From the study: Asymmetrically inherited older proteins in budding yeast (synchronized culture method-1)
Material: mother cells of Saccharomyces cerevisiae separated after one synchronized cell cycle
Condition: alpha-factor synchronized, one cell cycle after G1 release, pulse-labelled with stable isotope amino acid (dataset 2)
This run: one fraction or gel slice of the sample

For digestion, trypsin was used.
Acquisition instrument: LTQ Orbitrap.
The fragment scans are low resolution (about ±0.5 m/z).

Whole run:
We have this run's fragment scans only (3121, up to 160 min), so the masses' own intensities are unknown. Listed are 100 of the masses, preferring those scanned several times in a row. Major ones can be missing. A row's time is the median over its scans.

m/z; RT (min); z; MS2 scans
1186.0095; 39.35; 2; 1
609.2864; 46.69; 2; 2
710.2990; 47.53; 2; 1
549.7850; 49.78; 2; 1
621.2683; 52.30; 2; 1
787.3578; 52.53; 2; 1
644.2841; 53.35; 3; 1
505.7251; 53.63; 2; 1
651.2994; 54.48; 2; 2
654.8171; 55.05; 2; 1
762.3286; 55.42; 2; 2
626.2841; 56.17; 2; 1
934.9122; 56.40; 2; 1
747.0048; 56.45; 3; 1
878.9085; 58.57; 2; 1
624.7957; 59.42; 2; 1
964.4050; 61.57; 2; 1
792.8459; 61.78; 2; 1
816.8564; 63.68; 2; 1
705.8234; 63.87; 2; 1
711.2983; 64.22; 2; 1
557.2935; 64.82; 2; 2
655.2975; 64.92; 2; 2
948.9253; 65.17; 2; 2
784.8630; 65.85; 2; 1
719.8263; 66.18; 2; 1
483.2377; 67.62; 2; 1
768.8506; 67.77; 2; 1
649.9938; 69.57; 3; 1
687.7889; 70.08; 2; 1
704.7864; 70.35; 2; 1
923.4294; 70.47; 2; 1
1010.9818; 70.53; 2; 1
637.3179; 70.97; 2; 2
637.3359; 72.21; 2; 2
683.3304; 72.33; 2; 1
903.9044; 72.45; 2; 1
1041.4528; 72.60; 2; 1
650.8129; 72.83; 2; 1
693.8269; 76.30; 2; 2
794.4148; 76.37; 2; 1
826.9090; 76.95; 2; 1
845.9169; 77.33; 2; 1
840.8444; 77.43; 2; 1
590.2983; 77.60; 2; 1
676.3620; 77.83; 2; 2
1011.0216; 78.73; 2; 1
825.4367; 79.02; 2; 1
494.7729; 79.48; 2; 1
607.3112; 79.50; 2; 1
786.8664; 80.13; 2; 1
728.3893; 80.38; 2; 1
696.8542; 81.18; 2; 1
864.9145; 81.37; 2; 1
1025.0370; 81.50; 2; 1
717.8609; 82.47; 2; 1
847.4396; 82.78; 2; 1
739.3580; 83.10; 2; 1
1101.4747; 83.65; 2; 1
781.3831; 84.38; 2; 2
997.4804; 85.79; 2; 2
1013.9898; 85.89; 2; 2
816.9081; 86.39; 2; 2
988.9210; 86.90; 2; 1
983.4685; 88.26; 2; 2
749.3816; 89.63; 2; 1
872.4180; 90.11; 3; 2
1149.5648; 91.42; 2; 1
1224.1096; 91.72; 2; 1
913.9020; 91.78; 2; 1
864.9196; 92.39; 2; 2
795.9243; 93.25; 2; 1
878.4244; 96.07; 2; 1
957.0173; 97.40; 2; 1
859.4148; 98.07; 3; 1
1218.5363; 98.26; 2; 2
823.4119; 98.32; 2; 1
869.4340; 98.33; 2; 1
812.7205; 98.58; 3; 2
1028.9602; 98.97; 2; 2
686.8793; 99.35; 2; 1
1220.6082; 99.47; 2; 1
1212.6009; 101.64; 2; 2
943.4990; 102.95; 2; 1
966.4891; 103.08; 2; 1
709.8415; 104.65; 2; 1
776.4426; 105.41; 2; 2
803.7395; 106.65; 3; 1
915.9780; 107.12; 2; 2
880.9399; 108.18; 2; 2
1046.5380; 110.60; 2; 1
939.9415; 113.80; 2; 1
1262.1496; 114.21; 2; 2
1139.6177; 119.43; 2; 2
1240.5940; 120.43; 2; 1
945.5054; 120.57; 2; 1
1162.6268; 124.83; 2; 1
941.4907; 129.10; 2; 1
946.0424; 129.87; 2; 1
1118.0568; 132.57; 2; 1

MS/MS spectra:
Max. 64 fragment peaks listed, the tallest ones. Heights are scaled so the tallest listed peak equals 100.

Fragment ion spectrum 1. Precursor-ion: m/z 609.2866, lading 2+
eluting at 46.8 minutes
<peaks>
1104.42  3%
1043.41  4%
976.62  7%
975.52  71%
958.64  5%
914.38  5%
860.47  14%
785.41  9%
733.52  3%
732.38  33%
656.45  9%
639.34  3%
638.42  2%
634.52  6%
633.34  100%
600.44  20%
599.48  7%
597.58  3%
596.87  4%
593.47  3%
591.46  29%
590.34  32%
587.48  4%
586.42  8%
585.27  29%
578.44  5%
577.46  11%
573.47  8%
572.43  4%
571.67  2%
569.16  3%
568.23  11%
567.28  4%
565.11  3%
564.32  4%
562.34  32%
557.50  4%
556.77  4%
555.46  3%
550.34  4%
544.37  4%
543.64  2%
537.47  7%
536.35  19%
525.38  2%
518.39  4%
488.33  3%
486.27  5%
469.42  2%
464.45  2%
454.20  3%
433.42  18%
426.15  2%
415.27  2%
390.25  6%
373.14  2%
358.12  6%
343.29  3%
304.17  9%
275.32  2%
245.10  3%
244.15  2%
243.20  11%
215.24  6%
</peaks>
Ion assignments: y2 +ER = 304.17, y3 +E = 433.42, y4 +E = 562.34, y5 +A = 633.34, y6 +V = 732.38, y7 +Q = 860.47, y8 +D = 975.52, y8++ = 488.33, b2 +LE = 243.20, b3 +D = 358.12, b4 +Q = 486.27, b5 +V = 585.27, b6 +A = 656.45, b7 +E = 785.41, b8 +E = 914.38, b9 +E = 1043.41, y3-H2O = 415.27, b5-H2O = 567.28, b5-NH3 = 568.23, b6-H2O = 638.42, b6-NH3 = 639.34, a2 = 215.24, p-H2O++ = 600.44, b5-NH3 isotope = 569.16, b5 isotope = 586.42, y5 isotope = 634.52, y6 isotope = 733.52, y8 isotope = 976.62
Candidate sequences:
1. LEDQVAEEER: near certain

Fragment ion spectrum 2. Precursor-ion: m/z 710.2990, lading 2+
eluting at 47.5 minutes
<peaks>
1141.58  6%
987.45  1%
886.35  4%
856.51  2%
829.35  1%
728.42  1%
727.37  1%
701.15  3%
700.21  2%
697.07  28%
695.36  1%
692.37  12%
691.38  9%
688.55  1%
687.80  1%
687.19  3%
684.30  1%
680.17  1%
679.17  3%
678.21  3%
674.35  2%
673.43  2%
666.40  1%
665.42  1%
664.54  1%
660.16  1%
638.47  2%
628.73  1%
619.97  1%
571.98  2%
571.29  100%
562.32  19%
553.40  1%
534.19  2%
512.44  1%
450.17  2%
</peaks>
Ion assignments: y8 = 886.35, y11 +PGT = 1141.58, y11++ = 571.29, b7 = 692.37, y11-H2O++ = 562.32, p-H2O++ = 701.15
Candidate sequences:
1. YDPGTGTYDSSEK: near certain

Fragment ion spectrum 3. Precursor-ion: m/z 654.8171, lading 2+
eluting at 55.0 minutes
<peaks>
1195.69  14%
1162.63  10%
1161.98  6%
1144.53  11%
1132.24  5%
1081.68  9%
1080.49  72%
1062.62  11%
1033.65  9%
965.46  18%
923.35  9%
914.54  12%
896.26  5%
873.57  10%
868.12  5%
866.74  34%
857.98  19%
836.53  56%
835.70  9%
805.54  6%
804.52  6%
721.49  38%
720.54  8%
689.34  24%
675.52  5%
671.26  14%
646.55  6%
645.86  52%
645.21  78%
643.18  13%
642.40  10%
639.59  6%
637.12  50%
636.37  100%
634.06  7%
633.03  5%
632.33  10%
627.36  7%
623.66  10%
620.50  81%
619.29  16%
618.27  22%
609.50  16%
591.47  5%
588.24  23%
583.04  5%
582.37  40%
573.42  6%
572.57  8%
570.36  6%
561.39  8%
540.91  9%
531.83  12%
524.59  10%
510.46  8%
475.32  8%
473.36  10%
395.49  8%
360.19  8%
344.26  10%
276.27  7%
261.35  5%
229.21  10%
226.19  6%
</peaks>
Ion assignments: y3 +LEK[Label:13C(6)] = 395.49, y5 +PQ = 620.50, y6 +T = 721.49, y7 +D = 836.53, y8 +E = 965.46, y9 +D = 1080.49, y9++ = 540.91, y10 +D = 1195.69, b2 +ID = 229.21, b3 +D = 344.26, b4 +E = 473.36, b5 +D = 588.24, b6 +T = 689.34, b8 +PQ = 914.54, y9-H2O = 1062.62, b5-H2O = 570.36, b6-H2O = 671.26, b8-H2O = 896.26, p-H2O++ = 645.86, y9 isotope = 1081.68
Candidate sequences:
1. IDDEDTPQLEK[Label:13C(6)]: near certain

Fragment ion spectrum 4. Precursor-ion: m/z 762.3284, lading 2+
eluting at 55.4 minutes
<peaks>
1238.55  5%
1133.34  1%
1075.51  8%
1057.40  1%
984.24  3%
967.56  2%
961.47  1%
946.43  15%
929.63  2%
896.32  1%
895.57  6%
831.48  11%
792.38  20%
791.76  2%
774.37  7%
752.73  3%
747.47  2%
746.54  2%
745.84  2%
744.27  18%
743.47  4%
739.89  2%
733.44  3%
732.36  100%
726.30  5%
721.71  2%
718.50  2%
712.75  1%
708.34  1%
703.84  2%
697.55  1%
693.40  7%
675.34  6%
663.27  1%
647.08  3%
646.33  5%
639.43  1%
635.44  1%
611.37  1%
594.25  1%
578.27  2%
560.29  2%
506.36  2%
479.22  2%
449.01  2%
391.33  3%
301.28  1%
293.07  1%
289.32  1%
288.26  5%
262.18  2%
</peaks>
Ion assignments: y2 +SR = 262.18, y3 +E = 391.33, y6 +PED = 732.36, y7 +V = 831.48, y8 +D = 946.43, y9 +E = 1075.51, y10 +Y = 1238.55, b5 = 578.27, b6 +D = 693.40, b7 +V = 792.38, y12-H2O++ = 703.84, b6-H2O = 675.34, b7-H2O = 774.37, y6 isotope = 733.44
Candidate sequences:
1. VGEYEDVPEDESR: near certain

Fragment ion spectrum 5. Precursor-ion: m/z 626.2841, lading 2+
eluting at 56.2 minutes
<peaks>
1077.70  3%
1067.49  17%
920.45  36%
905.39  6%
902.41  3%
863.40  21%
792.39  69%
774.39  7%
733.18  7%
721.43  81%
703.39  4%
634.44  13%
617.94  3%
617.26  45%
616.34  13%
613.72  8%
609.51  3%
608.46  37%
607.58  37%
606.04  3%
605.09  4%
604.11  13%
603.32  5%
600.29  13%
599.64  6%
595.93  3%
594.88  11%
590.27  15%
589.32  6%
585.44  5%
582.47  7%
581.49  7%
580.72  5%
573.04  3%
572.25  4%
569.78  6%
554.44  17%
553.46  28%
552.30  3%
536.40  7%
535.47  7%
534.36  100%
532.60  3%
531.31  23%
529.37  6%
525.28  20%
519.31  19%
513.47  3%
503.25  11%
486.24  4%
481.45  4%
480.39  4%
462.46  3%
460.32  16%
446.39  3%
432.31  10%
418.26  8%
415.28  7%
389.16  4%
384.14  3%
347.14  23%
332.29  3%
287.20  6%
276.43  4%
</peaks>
Ion assignments: y3 +GDR = 347.14, y5 +GD = 519.31, y6 +D = 634.44, y7 +S = 721.43, y8 +A = 792.39, y9 +A = 863.40, y10 +G = 920.45, y11 +F = 1067.49, y11++ = 534.36, y12++ +A = 569.78, b3 +IAF = 332.29, b4 +G = 389.16, b5 +A = 460.32, b6 +A = 531.31, b10 = 905.39, y6-H2O = 616.34, y7-H2O = 703.39, y8-H2O = 774.39, y10-H2O = 902.41, y11-H2O++ = 525.28, b7-H2O = 600.29, a5 or y9++ = 432.31, p-H2O++ = 617.26
Candidate sequences:
1. IAFGAASDGDGDR: near certain

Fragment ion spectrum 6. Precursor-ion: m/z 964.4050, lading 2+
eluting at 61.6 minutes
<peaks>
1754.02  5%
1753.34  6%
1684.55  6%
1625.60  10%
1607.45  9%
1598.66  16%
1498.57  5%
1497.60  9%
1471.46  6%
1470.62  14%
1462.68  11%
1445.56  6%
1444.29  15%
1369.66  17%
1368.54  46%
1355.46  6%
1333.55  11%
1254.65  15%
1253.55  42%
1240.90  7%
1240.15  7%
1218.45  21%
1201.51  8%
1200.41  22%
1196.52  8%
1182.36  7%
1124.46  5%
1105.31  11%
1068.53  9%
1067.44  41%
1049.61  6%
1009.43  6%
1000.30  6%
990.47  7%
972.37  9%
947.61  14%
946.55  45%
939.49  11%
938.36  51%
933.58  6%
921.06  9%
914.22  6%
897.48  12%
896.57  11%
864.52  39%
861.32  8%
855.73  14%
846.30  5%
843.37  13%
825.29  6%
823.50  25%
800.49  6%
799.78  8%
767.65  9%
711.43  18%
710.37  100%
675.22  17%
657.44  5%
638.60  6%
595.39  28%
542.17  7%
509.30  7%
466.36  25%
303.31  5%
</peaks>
Ion assignments: y2 +QR = 303.31, y3 +Y = 466.36, y4 +E = 595.39, y5 +D = 710.37, y6 +I = 823.50, y7 +D = 938.36, y8 +E = 1067.44, y9 +E = 1196.52, y10 +G = 1253.55, y11 +D = 1368.54, y12 +E = 1497.60, y13 +T = 1598.66, y13++ = 799.78, y14++ +E = 864.52, y15++ +V = 914.22, b6 = 675.22, b8 +GE = 861.32, b9 +E = 990.47, b10 +D = 1105.31, b11 +I = 1218.45, b12 +D = 1333.55, b13 +E = 1462.68, b14 +Y = 1625.60, y8-H2O = 1049.61, b5-H2O = 542.17, b6-H2O = 657.44, b8-H2O = 843.37, b9-H2O = 972.37, b11-H2O = 1200.41, b13-NH3 = 1445.56, b14-H2O = 1607.45, y5 isotope = 711.43, y7 isotope = 939.49, y8 isotope = 1068.53, b11-H2O isotope = 1201.51, y10 isotope = 1254.65, y11 isotope = 1369.66, y12 isotope = 1498.57
Candidate sequences:
1. TVETEDGEEDIDEYQR: near certain

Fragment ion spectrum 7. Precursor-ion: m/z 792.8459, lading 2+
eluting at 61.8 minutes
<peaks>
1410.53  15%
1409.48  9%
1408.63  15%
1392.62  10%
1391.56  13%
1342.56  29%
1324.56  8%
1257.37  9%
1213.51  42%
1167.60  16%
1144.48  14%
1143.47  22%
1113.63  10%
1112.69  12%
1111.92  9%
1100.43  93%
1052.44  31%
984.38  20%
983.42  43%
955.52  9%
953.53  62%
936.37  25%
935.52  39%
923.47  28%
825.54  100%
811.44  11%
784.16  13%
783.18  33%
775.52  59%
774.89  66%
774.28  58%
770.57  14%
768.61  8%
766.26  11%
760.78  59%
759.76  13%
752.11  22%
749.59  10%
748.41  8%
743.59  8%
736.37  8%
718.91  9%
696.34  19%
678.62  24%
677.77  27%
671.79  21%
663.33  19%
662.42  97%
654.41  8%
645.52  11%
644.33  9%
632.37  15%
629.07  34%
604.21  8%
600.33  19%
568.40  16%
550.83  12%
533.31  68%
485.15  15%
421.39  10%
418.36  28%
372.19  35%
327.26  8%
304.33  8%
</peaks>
Ion assignments: y2 +ER = 304.33, y3 +N = 418.36, y4 +D = 533.31, y5 +E = 662.42, y6 +Y = 825.54, y7 +Q = 953.53, y8 +M[Oxidation] = 1100.43, y8++ = 550.83, y9 +L = 1213.51, y10 +E = 1342.56, y10++ = 671.79, y11++ +E = 736.37, b3 +LEE = 372.19, b4 +L = 485.15, b5 +M[Oxidation] = 632.37, b7 +QY = 923.47, b8 +E = 1052.44, b9 +D = 1167.60, b11 +NE = 1410.53, y5-H2O = 644.33, y10-H2O = 1324.56, b6-NH3 = 743.59, a5 = 604.21, y5 isotope = 663.33
Candidate sequences:
1. LEELM[Oxidation]QYEDNER: near certain

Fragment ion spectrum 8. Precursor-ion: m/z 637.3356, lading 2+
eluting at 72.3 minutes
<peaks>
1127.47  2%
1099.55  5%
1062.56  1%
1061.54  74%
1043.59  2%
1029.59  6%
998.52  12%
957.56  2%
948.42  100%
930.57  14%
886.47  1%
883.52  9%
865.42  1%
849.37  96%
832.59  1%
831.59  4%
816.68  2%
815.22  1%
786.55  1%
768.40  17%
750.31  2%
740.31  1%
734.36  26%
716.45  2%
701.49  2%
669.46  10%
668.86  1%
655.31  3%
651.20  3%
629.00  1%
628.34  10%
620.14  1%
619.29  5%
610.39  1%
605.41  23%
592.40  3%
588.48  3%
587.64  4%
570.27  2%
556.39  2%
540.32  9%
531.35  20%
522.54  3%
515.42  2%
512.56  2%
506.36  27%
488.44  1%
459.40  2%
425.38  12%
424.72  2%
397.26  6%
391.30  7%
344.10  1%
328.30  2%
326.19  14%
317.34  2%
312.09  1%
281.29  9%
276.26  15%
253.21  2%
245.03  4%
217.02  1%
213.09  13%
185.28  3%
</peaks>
Ion assignments: y2 +TR = 276.26, y3 +D = 391.30, y4 +D = 506.36, y5 +V = 605.41, y6 +E = 734.36, y7 +D = 849.37, y8 +V = 948.42, y9 +I = 1061.54, y9++ = 531.35, b2 +VL = 213.09, b3 +I = 326.19, b4 +V = 425.38, b5 +D = 540.32, b6 +E = 669.46, b7 +V = 768.40, b8 +D = 883.52, b9 +D = 998.52, b10 +T = 1099.55, y6-H2O = 716.45, y9-H2O = 1043.59, a2 = 185.28, a4 = 397.26, p-H2O++ = 628.34, y9 isotope = 1062.56
Candidate sequences:
1. VLIVDEVDDTR: near certain

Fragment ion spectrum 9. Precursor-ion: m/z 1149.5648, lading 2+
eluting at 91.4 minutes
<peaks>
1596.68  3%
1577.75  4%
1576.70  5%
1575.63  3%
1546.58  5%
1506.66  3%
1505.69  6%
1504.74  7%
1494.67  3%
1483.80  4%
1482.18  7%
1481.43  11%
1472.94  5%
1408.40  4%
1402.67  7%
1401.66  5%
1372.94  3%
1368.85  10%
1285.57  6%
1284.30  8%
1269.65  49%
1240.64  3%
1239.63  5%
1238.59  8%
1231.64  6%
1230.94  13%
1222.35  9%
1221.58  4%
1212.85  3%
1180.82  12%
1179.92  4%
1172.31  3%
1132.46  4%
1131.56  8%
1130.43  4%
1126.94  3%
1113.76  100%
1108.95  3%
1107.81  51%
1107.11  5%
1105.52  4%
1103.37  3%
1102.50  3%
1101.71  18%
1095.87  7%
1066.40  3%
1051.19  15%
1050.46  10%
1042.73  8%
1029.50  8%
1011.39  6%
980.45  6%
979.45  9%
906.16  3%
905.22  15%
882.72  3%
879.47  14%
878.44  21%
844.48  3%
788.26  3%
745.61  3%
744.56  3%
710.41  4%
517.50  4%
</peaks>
Ion assignments: y4 = 517.50, y6 +EV = 745.61, y7 +V = 844.48, y9 +EQ = 1101.71, y11 +PA = 1269.65, y12 +V = 1368.85, y13 +D = 1483.80, b9 = 1029.50
Candidate sequences:
1. LLASEDWDVPAEQVEVINDR: very likely

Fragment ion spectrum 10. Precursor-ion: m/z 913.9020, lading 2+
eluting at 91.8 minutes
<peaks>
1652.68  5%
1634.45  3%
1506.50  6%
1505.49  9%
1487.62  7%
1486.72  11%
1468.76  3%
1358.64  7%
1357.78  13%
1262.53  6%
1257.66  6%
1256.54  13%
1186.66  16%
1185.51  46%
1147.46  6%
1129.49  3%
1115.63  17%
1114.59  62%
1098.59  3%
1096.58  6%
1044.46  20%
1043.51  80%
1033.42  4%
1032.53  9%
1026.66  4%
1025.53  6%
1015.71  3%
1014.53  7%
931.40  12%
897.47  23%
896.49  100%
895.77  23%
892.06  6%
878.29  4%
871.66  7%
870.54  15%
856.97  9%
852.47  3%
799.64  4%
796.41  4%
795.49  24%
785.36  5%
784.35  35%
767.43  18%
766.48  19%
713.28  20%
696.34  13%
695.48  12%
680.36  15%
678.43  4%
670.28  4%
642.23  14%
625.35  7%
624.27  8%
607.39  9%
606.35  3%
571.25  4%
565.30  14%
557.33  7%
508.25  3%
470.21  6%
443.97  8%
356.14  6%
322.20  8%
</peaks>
Ion assignments: y2 +FR = 322.20, y3 +W = 508.25, y4 +G = 565.30, y5 +D = 680.36, y6 +D = 795.49, y7 +T = 896.49, y8 +F = 1043.51, y9 +A = 1114.59, y10 +A = 1185.51, y11 +A = 1256.54, y12 +T = 1357.78, y13 +E = 1486.72, y15++ +PE = 856.97, b4 = 470.21, b5 +T = 571.25, b6 +A = 642.23, b7 +A = 713.28, b8 +A = 784.35, b9 +F = 931.40, b10 +T = 1032.53, b11 +D = 1147.46, b12 +D = 1262.53, b14 +GW = 1505.49, b15 +F = 1652.68, y8-H2O = 1025.53, y9-H2O = 1096.58, y12-H2O++ = 670.28, y13-H2O = 1468.76, b6-H2O = 624.27, b7-NH3 = 696.34, b8-H2O = 766.48, b10-H2O = 1014.53, b11-H2O = 1129.49, b8 isotope = 785.36, y6 isotope = 796.41, y7 isotope = 897.47, b10-H2O isotope = 1015.71, y8-H2O isotope = 1026.66, b10 isotope = 1033.42, y8 isotope = 1044.46, y9 isotope = 1115.63, y10 isotope = 1186.66, y11 isotope = 1257.66, y12 isotope = 1358.64, b14 isotope = 1506.50
Candidate sequences:
1. NPEETAAAFTDDGWFR: near certain

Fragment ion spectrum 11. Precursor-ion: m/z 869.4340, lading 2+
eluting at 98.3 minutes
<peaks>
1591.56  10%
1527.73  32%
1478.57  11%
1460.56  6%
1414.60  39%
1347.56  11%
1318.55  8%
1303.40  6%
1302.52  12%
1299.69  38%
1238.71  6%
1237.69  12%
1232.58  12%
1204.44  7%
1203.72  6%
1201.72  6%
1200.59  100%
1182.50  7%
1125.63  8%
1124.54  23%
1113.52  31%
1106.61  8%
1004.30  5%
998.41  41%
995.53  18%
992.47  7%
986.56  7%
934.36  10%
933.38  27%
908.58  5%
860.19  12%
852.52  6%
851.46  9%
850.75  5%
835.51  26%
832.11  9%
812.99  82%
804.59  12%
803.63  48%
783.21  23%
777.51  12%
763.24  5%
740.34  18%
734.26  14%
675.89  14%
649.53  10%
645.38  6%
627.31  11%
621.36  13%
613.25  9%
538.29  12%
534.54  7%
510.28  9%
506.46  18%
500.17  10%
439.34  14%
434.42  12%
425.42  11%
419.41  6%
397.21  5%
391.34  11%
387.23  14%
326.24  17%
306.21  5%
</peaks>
Ion assignments: y3 +MIK = 391.34, y4 +D = 506.46, y5 +D = 621.36, y6 +L = 734.26, y7 +T = 835.51, y8 +Y = 998.41, y8++ = 500.17, y9 +D = 1113.52, y10 +S = 1200.59, y11 +V = 1299.69, y12 +D = 1414.60, y13 +L = 1527.73, y14++ +P = 812.99, b4 = 439.34, b5 +V = 538.29, b7 +SD = 740.34, b9 +YT = 1004.30, b11 +LD = 1232.58, b12 +D = 1347.56, b13 +M = 1478.57, b14 +I = 1591.56, y10-H2O = 1182.50, b3-H2O = 306.21, b9-H2O = 986.56, b13-H2O = 1460.56, a5 = 510.28, p-H2O++ = 860.19, y10 isotope = 1201.72
Candidate sequences:
1. IPLDVSDYTLDDMIK: near certain

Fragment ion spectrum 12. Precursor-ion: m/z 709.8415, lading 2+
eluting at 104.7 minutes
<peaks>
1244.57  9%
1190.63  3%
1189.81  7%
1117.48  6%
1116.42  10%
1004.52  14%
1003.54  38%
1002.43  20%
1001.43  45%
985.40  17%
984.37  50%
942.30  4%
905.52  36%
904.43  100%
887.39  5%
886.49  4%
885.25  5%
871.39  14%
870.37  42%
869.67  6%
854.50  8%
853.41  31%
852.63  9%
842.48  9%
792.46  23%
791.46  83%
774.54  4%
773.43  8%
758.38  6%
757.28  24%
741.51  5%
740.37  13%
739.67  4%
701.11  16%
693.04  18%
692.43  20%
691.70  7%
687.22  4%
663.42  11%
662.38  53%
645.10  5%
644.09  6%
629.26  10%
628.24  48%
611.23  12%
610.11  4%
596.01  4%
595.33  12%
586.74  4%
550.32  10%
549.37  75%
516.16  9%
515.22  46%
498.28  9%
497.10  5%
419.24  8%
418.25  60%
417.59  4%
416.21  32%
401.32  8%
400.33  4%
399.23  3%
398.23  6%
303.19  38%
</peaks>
Ion assignments: y2 +QR = 303.19, y3 +D = 418.25, y4 +M = 549.37, y5 +I = 662.38, y6 +E = 791.46, y7 +I = 904.43, y8 +V = 1003.54, y9++ +W = 595.33, b3 +DNW = 416.21, b4 +V = 515.22, b5 +I = 628.24, b6 +E = 757.28, b7 +I = 870.37, b8 +M = 1001.43, b9 +D = 1116.42, b10 +Q = 1244.57, y3-H2O = 400.33, y3-NH3 = 401.32, y6-H2O = 773.43, y7-NH3 = 887.39, b3-H2O = 398.23, b4-H2O = 497.10, b4-NH3 = 498.28, b5-NH3 = 611.23, b6-NH3 = 740.37, b7-NH3 = 853.41, a7 = 842.48, p-H2O++ = 701.11, y3 isotope = 419.24, b4 isotope = 516.16, y4 isotope = 550.32, b5 isotope = 629.26, y5 isotope = 663.42, b6-NH3 isotope = 741.51, b6 isotope = 758.38, y6-H2O isotope = 774.54, y6 isotope = 792.46, b7-NH3 isotope = 854.50, b7 isotope = 871.39, y7 isotope = 905.52, b8 isotope = 1002.43, y8 isotope = 1004.52, b9 isotope = 1117.48
Candidate sequences:
1. DNWVIEIMDQR: near certain

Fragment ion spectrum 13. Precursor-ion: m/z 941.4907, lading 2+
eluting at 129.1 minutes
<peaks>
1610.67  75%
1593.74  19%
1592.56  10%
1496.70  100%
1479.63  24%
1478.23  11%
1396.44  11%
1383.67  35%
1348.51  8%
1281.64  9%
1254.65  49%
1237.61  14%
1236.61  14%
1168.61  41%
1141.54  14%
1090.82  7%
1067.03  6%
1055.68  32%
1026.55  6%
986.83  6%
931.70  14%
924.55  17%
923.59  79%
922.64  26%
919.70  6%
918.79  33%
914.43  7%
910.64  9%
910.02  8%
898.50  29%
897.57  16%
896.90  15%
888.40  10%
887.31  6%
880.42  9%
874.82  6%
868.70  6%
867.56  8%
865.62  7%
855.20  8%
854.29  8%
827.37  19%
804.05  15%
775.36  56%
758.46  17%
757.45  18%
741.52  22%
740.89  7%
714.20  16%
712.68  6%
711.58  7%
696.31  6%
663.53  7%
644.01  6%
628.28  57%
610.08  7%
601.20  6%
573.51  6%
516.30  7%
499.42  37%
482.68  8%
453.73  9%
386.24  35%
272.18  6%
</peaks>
Ion assignments: y2 +PR = 272.18, y3 +N = 386.24, y4 +L = 499.42, y5 +E = 628.28, y6 +L = 741.52, y9 +SNL = 1055.68, y10 +I = 1168.61, y11 +I = 1281.64, y14++ +PLD = 804.05, b5 = 601.20, b6 +I = 714.20, b7 +I = 827.37, b8 +S = 914.43, b10 +NL = 1141.54, b11 +L = 1254.65, b12 +E = 1383.67, b13 +L = 1496.70, b14 +N = 1610.67, b6-H2O = 696.31, b11-H2O = 1236.61, b11-NH3 = 1237.61, b13-NH3 = 1479.63, b14-NH3 = 1593.74
Candidate sequences:
1. DC[Carbamidomethyl]PLDIISNLLELNPR: near certain

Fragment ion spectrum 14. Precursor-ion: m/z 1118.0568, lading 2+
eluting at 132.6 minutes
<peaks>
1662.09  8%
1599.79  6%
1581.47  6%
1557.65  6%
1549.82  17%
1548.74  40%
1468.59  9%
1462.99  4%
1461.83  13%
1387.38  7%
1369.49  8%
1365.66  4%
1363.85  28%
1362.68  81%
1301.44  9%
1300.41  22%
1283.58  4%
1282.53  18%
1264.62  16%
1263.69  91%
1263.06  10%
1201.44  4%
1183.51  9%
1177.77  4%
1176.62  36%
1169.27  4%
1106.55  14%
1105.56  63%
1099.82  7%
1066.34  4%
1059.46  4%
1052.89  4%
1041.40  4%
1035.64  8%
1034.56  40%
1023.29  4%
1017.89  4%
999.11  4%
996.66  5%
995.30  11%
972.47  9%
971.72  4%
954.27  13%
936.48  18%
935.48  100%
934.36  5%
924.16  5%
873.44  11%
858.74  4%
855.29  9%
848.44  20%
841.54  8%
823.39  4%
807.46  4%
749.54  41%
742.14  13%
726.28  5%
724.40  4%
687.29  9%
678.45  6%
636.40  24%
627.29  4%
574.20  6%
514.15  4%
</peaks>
Ion assignments: y5 = 636.40, y6 +I = 749.54, y7 +V = 848.44, y8 +S = 935.48, y9 +V = 1034.56, y10 +A = 1105.56, y11 +A = 1176.62, y12 +S = 1263.69, y13 +V = 1362.68, y14 +V = 1461.83, y15 +S = 1548.74, y16 +I = 1662.09, b5 = 574.20, b6 +I = 687.29, b8 +SV = 873.44, b9 +V = 972.47, b10 +S = 1059.46, b12 +AA = 1201.44, b16 = 1599.79, b8-H2O = 855.29, b10-H2O = 1041.40, b12-H2O = 1183.51, b13-H2O = 1282.53, y8 isotope = 936.48, y9 isotope = 1035.64, y10 isotope = 1106.55, y11 isotope = 1177.77, y12 isotope = 1264.62, b13-H2O isotope = 1283.58, y13 isotope = 1363.85, y14 isotope = 1462.99, y15 isotope = 1549.82
Candidate sequences:
1. LDDDDISVVSAAVSVIC[Carbamidomethyl]ELSK: near certain

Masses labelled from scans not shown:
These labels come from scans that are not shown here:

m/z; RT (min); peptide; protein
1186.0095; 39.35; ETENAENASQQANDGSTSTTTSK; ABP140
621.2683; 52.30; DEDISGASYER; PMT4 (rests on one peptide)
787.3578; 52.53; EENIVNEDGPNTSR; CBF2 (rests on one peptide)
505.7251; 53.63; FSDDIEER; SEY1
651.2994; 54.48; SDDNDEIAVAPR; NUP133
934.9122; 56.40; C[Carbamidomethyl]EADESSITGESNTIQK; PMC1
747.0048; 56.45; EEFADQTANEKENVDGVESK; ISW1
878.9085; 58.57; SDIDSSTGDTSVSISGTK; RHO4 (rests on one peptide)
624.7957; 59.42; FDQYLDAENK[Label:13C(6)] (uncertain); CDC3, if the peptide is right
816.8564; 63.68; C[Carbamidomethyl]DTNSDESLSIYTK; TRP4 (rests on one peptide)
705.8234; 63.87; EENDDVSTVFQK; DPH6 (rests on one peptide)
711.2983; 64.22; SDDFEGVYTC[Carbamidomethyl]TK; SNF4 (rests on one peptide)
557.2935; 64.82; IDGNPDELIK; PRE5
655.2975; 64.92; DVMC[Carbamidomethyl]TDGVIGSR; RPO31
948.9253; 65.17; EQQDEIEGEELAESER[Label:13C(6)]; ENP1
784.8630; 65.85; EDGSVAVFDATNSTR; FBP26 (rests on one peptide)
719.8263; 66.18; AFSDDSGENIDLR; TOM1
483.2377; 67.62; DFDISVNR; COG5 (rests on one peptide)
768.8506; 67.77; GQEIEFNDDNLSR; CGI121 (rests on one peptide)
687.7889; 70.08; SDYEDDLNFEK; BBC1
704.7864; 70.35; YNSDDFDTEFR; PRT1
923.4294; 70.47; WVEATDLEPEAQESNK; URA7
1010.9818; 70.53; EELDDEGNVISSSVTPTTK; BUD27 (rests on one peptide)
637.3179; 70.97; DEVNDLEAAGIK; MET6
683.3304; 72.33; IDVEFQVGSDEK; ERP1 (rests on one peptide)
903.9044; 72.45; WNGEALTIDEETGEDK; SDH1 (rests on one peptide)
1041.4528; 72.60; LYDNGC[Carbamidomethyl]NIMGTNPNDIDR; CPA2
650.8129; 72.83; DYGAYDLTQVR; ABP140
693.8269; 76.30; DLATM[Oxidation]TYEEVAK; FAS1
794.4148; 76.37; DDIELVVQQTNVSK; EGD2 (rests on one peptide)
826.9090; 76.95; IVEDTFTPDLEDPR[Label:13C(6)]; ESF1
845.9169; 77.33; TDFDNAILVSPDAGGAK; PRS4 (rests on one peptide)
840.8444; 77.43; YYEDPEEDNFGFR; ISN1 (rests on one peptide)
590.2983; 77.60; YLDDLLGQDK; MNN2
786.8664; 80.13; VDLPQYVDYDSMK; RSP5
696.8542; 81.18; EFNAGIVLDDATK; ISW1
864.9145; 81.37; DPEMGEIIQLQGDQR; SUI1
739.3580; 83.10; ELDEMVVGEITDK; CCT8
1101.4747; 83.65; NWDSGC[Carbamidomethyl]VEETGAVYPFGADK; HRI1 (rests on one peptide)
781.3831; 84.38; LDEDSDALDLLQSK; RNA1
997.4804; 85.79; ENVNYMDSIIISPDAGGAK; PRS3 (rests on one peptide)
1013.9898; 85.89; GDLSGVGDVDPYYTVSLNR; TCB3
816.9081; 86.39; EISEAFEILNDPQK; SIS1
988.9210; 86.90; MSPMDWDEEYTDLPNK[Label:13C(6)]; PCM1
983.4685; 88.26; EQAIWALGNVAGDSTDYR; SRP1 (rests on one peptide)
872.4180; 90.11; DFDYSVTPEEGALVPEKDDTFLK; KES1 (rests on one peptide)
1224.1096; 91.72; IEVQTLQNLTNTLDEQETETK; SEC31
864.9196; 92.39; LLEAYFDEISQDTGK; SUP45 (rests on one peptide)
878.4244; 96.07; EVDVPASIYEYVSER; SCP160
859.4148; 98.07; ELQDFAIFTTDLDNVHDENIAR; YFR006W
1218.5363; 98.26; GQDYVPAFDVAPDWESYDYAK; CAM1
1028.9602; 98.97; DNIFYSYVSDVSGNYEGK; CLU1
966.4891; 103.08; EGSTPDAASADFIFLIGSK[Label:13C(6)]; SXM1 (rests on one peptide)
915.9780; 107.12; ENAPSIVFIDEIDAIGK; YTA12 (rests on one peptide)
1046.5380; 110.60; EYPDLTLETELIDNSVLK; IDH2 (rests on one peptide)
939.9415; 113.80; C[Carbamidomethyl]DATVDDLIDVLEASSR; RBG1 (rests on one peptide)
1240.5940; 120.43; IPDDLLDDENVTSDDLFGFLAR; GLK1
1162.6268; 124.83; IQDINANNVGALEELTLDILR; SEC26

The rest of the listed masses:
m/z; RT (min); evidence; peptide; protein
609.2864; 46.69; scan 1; LEDQVAEEER; HSP104
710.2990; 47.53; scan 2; YDPGTGTYDSSEK; INP53
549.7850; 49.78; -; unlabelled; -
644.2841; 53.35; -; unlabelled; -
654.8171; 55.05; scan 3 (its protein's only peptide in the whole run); IDDEDTPQLEK[Label:13C(6)]; POL3 (rests on one peptide)
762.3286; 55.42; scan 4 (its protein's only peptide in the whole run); VGEYEDVPEDESR; OCA1 (rests on one peptide)
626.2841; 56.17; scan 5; IAFGAASDGDGDR; PGM1
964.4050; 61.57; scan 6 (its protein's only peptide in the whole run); TVETEDGEEDIDEYQR; CDC4 (rests on one peptide)
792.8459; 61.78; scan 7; LEELM[Oxidation]QYEDNER; LYS9
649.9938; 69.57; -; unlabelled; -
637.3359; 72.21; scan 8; VLIVDEVDDTR; HPT1 (or a close relative)
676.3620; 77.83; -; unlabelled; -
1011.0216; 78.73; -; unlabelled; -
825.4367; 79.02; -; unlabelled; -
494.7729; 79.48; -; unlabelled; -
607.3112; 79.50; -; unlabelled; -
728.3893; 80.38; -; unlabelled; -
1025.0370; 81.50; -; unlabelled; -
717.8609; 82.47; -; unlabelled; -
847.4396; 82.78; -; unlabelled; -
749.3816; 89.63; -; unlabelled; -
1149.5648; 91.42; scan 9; LLASEDWDVPAEQVEVINDR; PCM1
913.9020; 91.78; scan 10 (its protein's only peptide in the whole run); NPEETAAAFTDDGWFR; FAA4 (rests on one peptide)
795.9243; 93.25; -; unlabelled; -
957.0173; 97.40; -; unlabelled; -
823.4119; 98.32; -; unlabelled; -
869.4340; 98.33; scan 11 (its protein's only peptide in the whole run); IPLDVSDYTLDDMIK; YRA2 (rests on one peptide)
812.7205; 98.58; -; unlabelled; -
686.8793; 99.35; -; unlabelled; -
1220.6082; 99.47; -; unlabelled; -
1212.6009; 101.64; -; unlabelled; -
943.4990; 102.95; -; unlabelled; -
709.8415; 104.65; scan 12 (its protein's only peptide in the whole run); DNWVIEIMDQR; PMT2 (rests on one peptide)
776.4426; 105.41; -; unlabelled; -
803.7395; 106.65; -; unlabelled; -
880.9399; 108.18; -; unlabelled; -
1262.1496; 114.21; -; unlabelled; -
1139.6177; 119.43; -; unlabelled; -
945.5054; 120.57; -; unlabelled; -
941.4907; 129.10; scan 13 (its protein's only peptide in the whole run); DC[Carbamidomethyl]PLDIISNLLELNPR; SEC39 (rests on one peptide)
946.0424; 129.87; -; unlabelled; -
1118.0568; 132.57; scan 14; LDDDDISVVSAAVSVIC[Carbamidomethyl]ELSK; APL5

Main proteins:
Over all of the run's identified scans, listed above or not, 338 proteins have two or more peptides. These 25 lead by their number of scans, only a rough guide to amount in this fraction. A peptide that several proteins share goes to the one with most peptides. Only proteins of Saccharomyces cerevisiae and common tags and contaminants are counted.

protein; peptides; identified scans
Enolase 2 (ENO2, P00925) (or a close relative); 3; 63
Pyruvate kinase 1 (CDC19, P00549); 4; 60
Phosphoglycerate kinase (PGK1, P00560); 5; 32
Elongation factor 2 (EFT1, P32324); 7; 21
Phosphoglycerate mutase 1 (GPM1, P00950); 2; 16
ATP-dependent molecular chaperone HSC82 (HSC82, P15108); 8; 15
Ribosome-associated molecular chaperone SSB2 (SSB2, P40150) (or a close relative); 6; 14
Heat shock protein SSA2 (SSA2, P10592); 5; 13
Fatty acid synthase subunit alpha (FAS2, P19097); 8; 11
Peroxiredoxin TSA1 (TSA1, P34760); 2; 11
ATP-dependent 6-phosphofructokinase subunit alpha (PFK1, P16861); 6; 10
Clustered mitochondria protein 1 (CLU1, Q03690); 6; 10
Large ribosomal subunit protein uL3 (RPL3, P14126); 2; 10
Coatomer subunit beta' (SEC27, P41811); 6; 9
Fatty acid synthase subunit beta (FAS1, P07149); 6; 9
Asparagine--tRNA ligase, cytoplasmic (DED81, P38707); 5; 9
Import motor subunit, mitochondrial (SSC1, P0CS90); 4; 9
Keratin, type I cytoskeletal 10 (KRT10, P13645, Homo sapiens), a common contaminant; 3; 9
Midasin (MDN1, Q12019); 6; 8
Tricalbin-3 (TCB3, Q03640); 6; 8
Glycine--tRNA ligase 1, mitochondrial (GRS1, P38088); 5; 8
Acetyl-CoA carboxylase (ACC1, Q00955); 4; 8
Plasma membrane ATPase 1 (PMA1, P05030); 3; 8
Carbamoyl phosphate synthase arginine-specific large chain (CPA2, P03965); 6; 7
Stress protein DDR48 (DDR48, P18899); 5; 7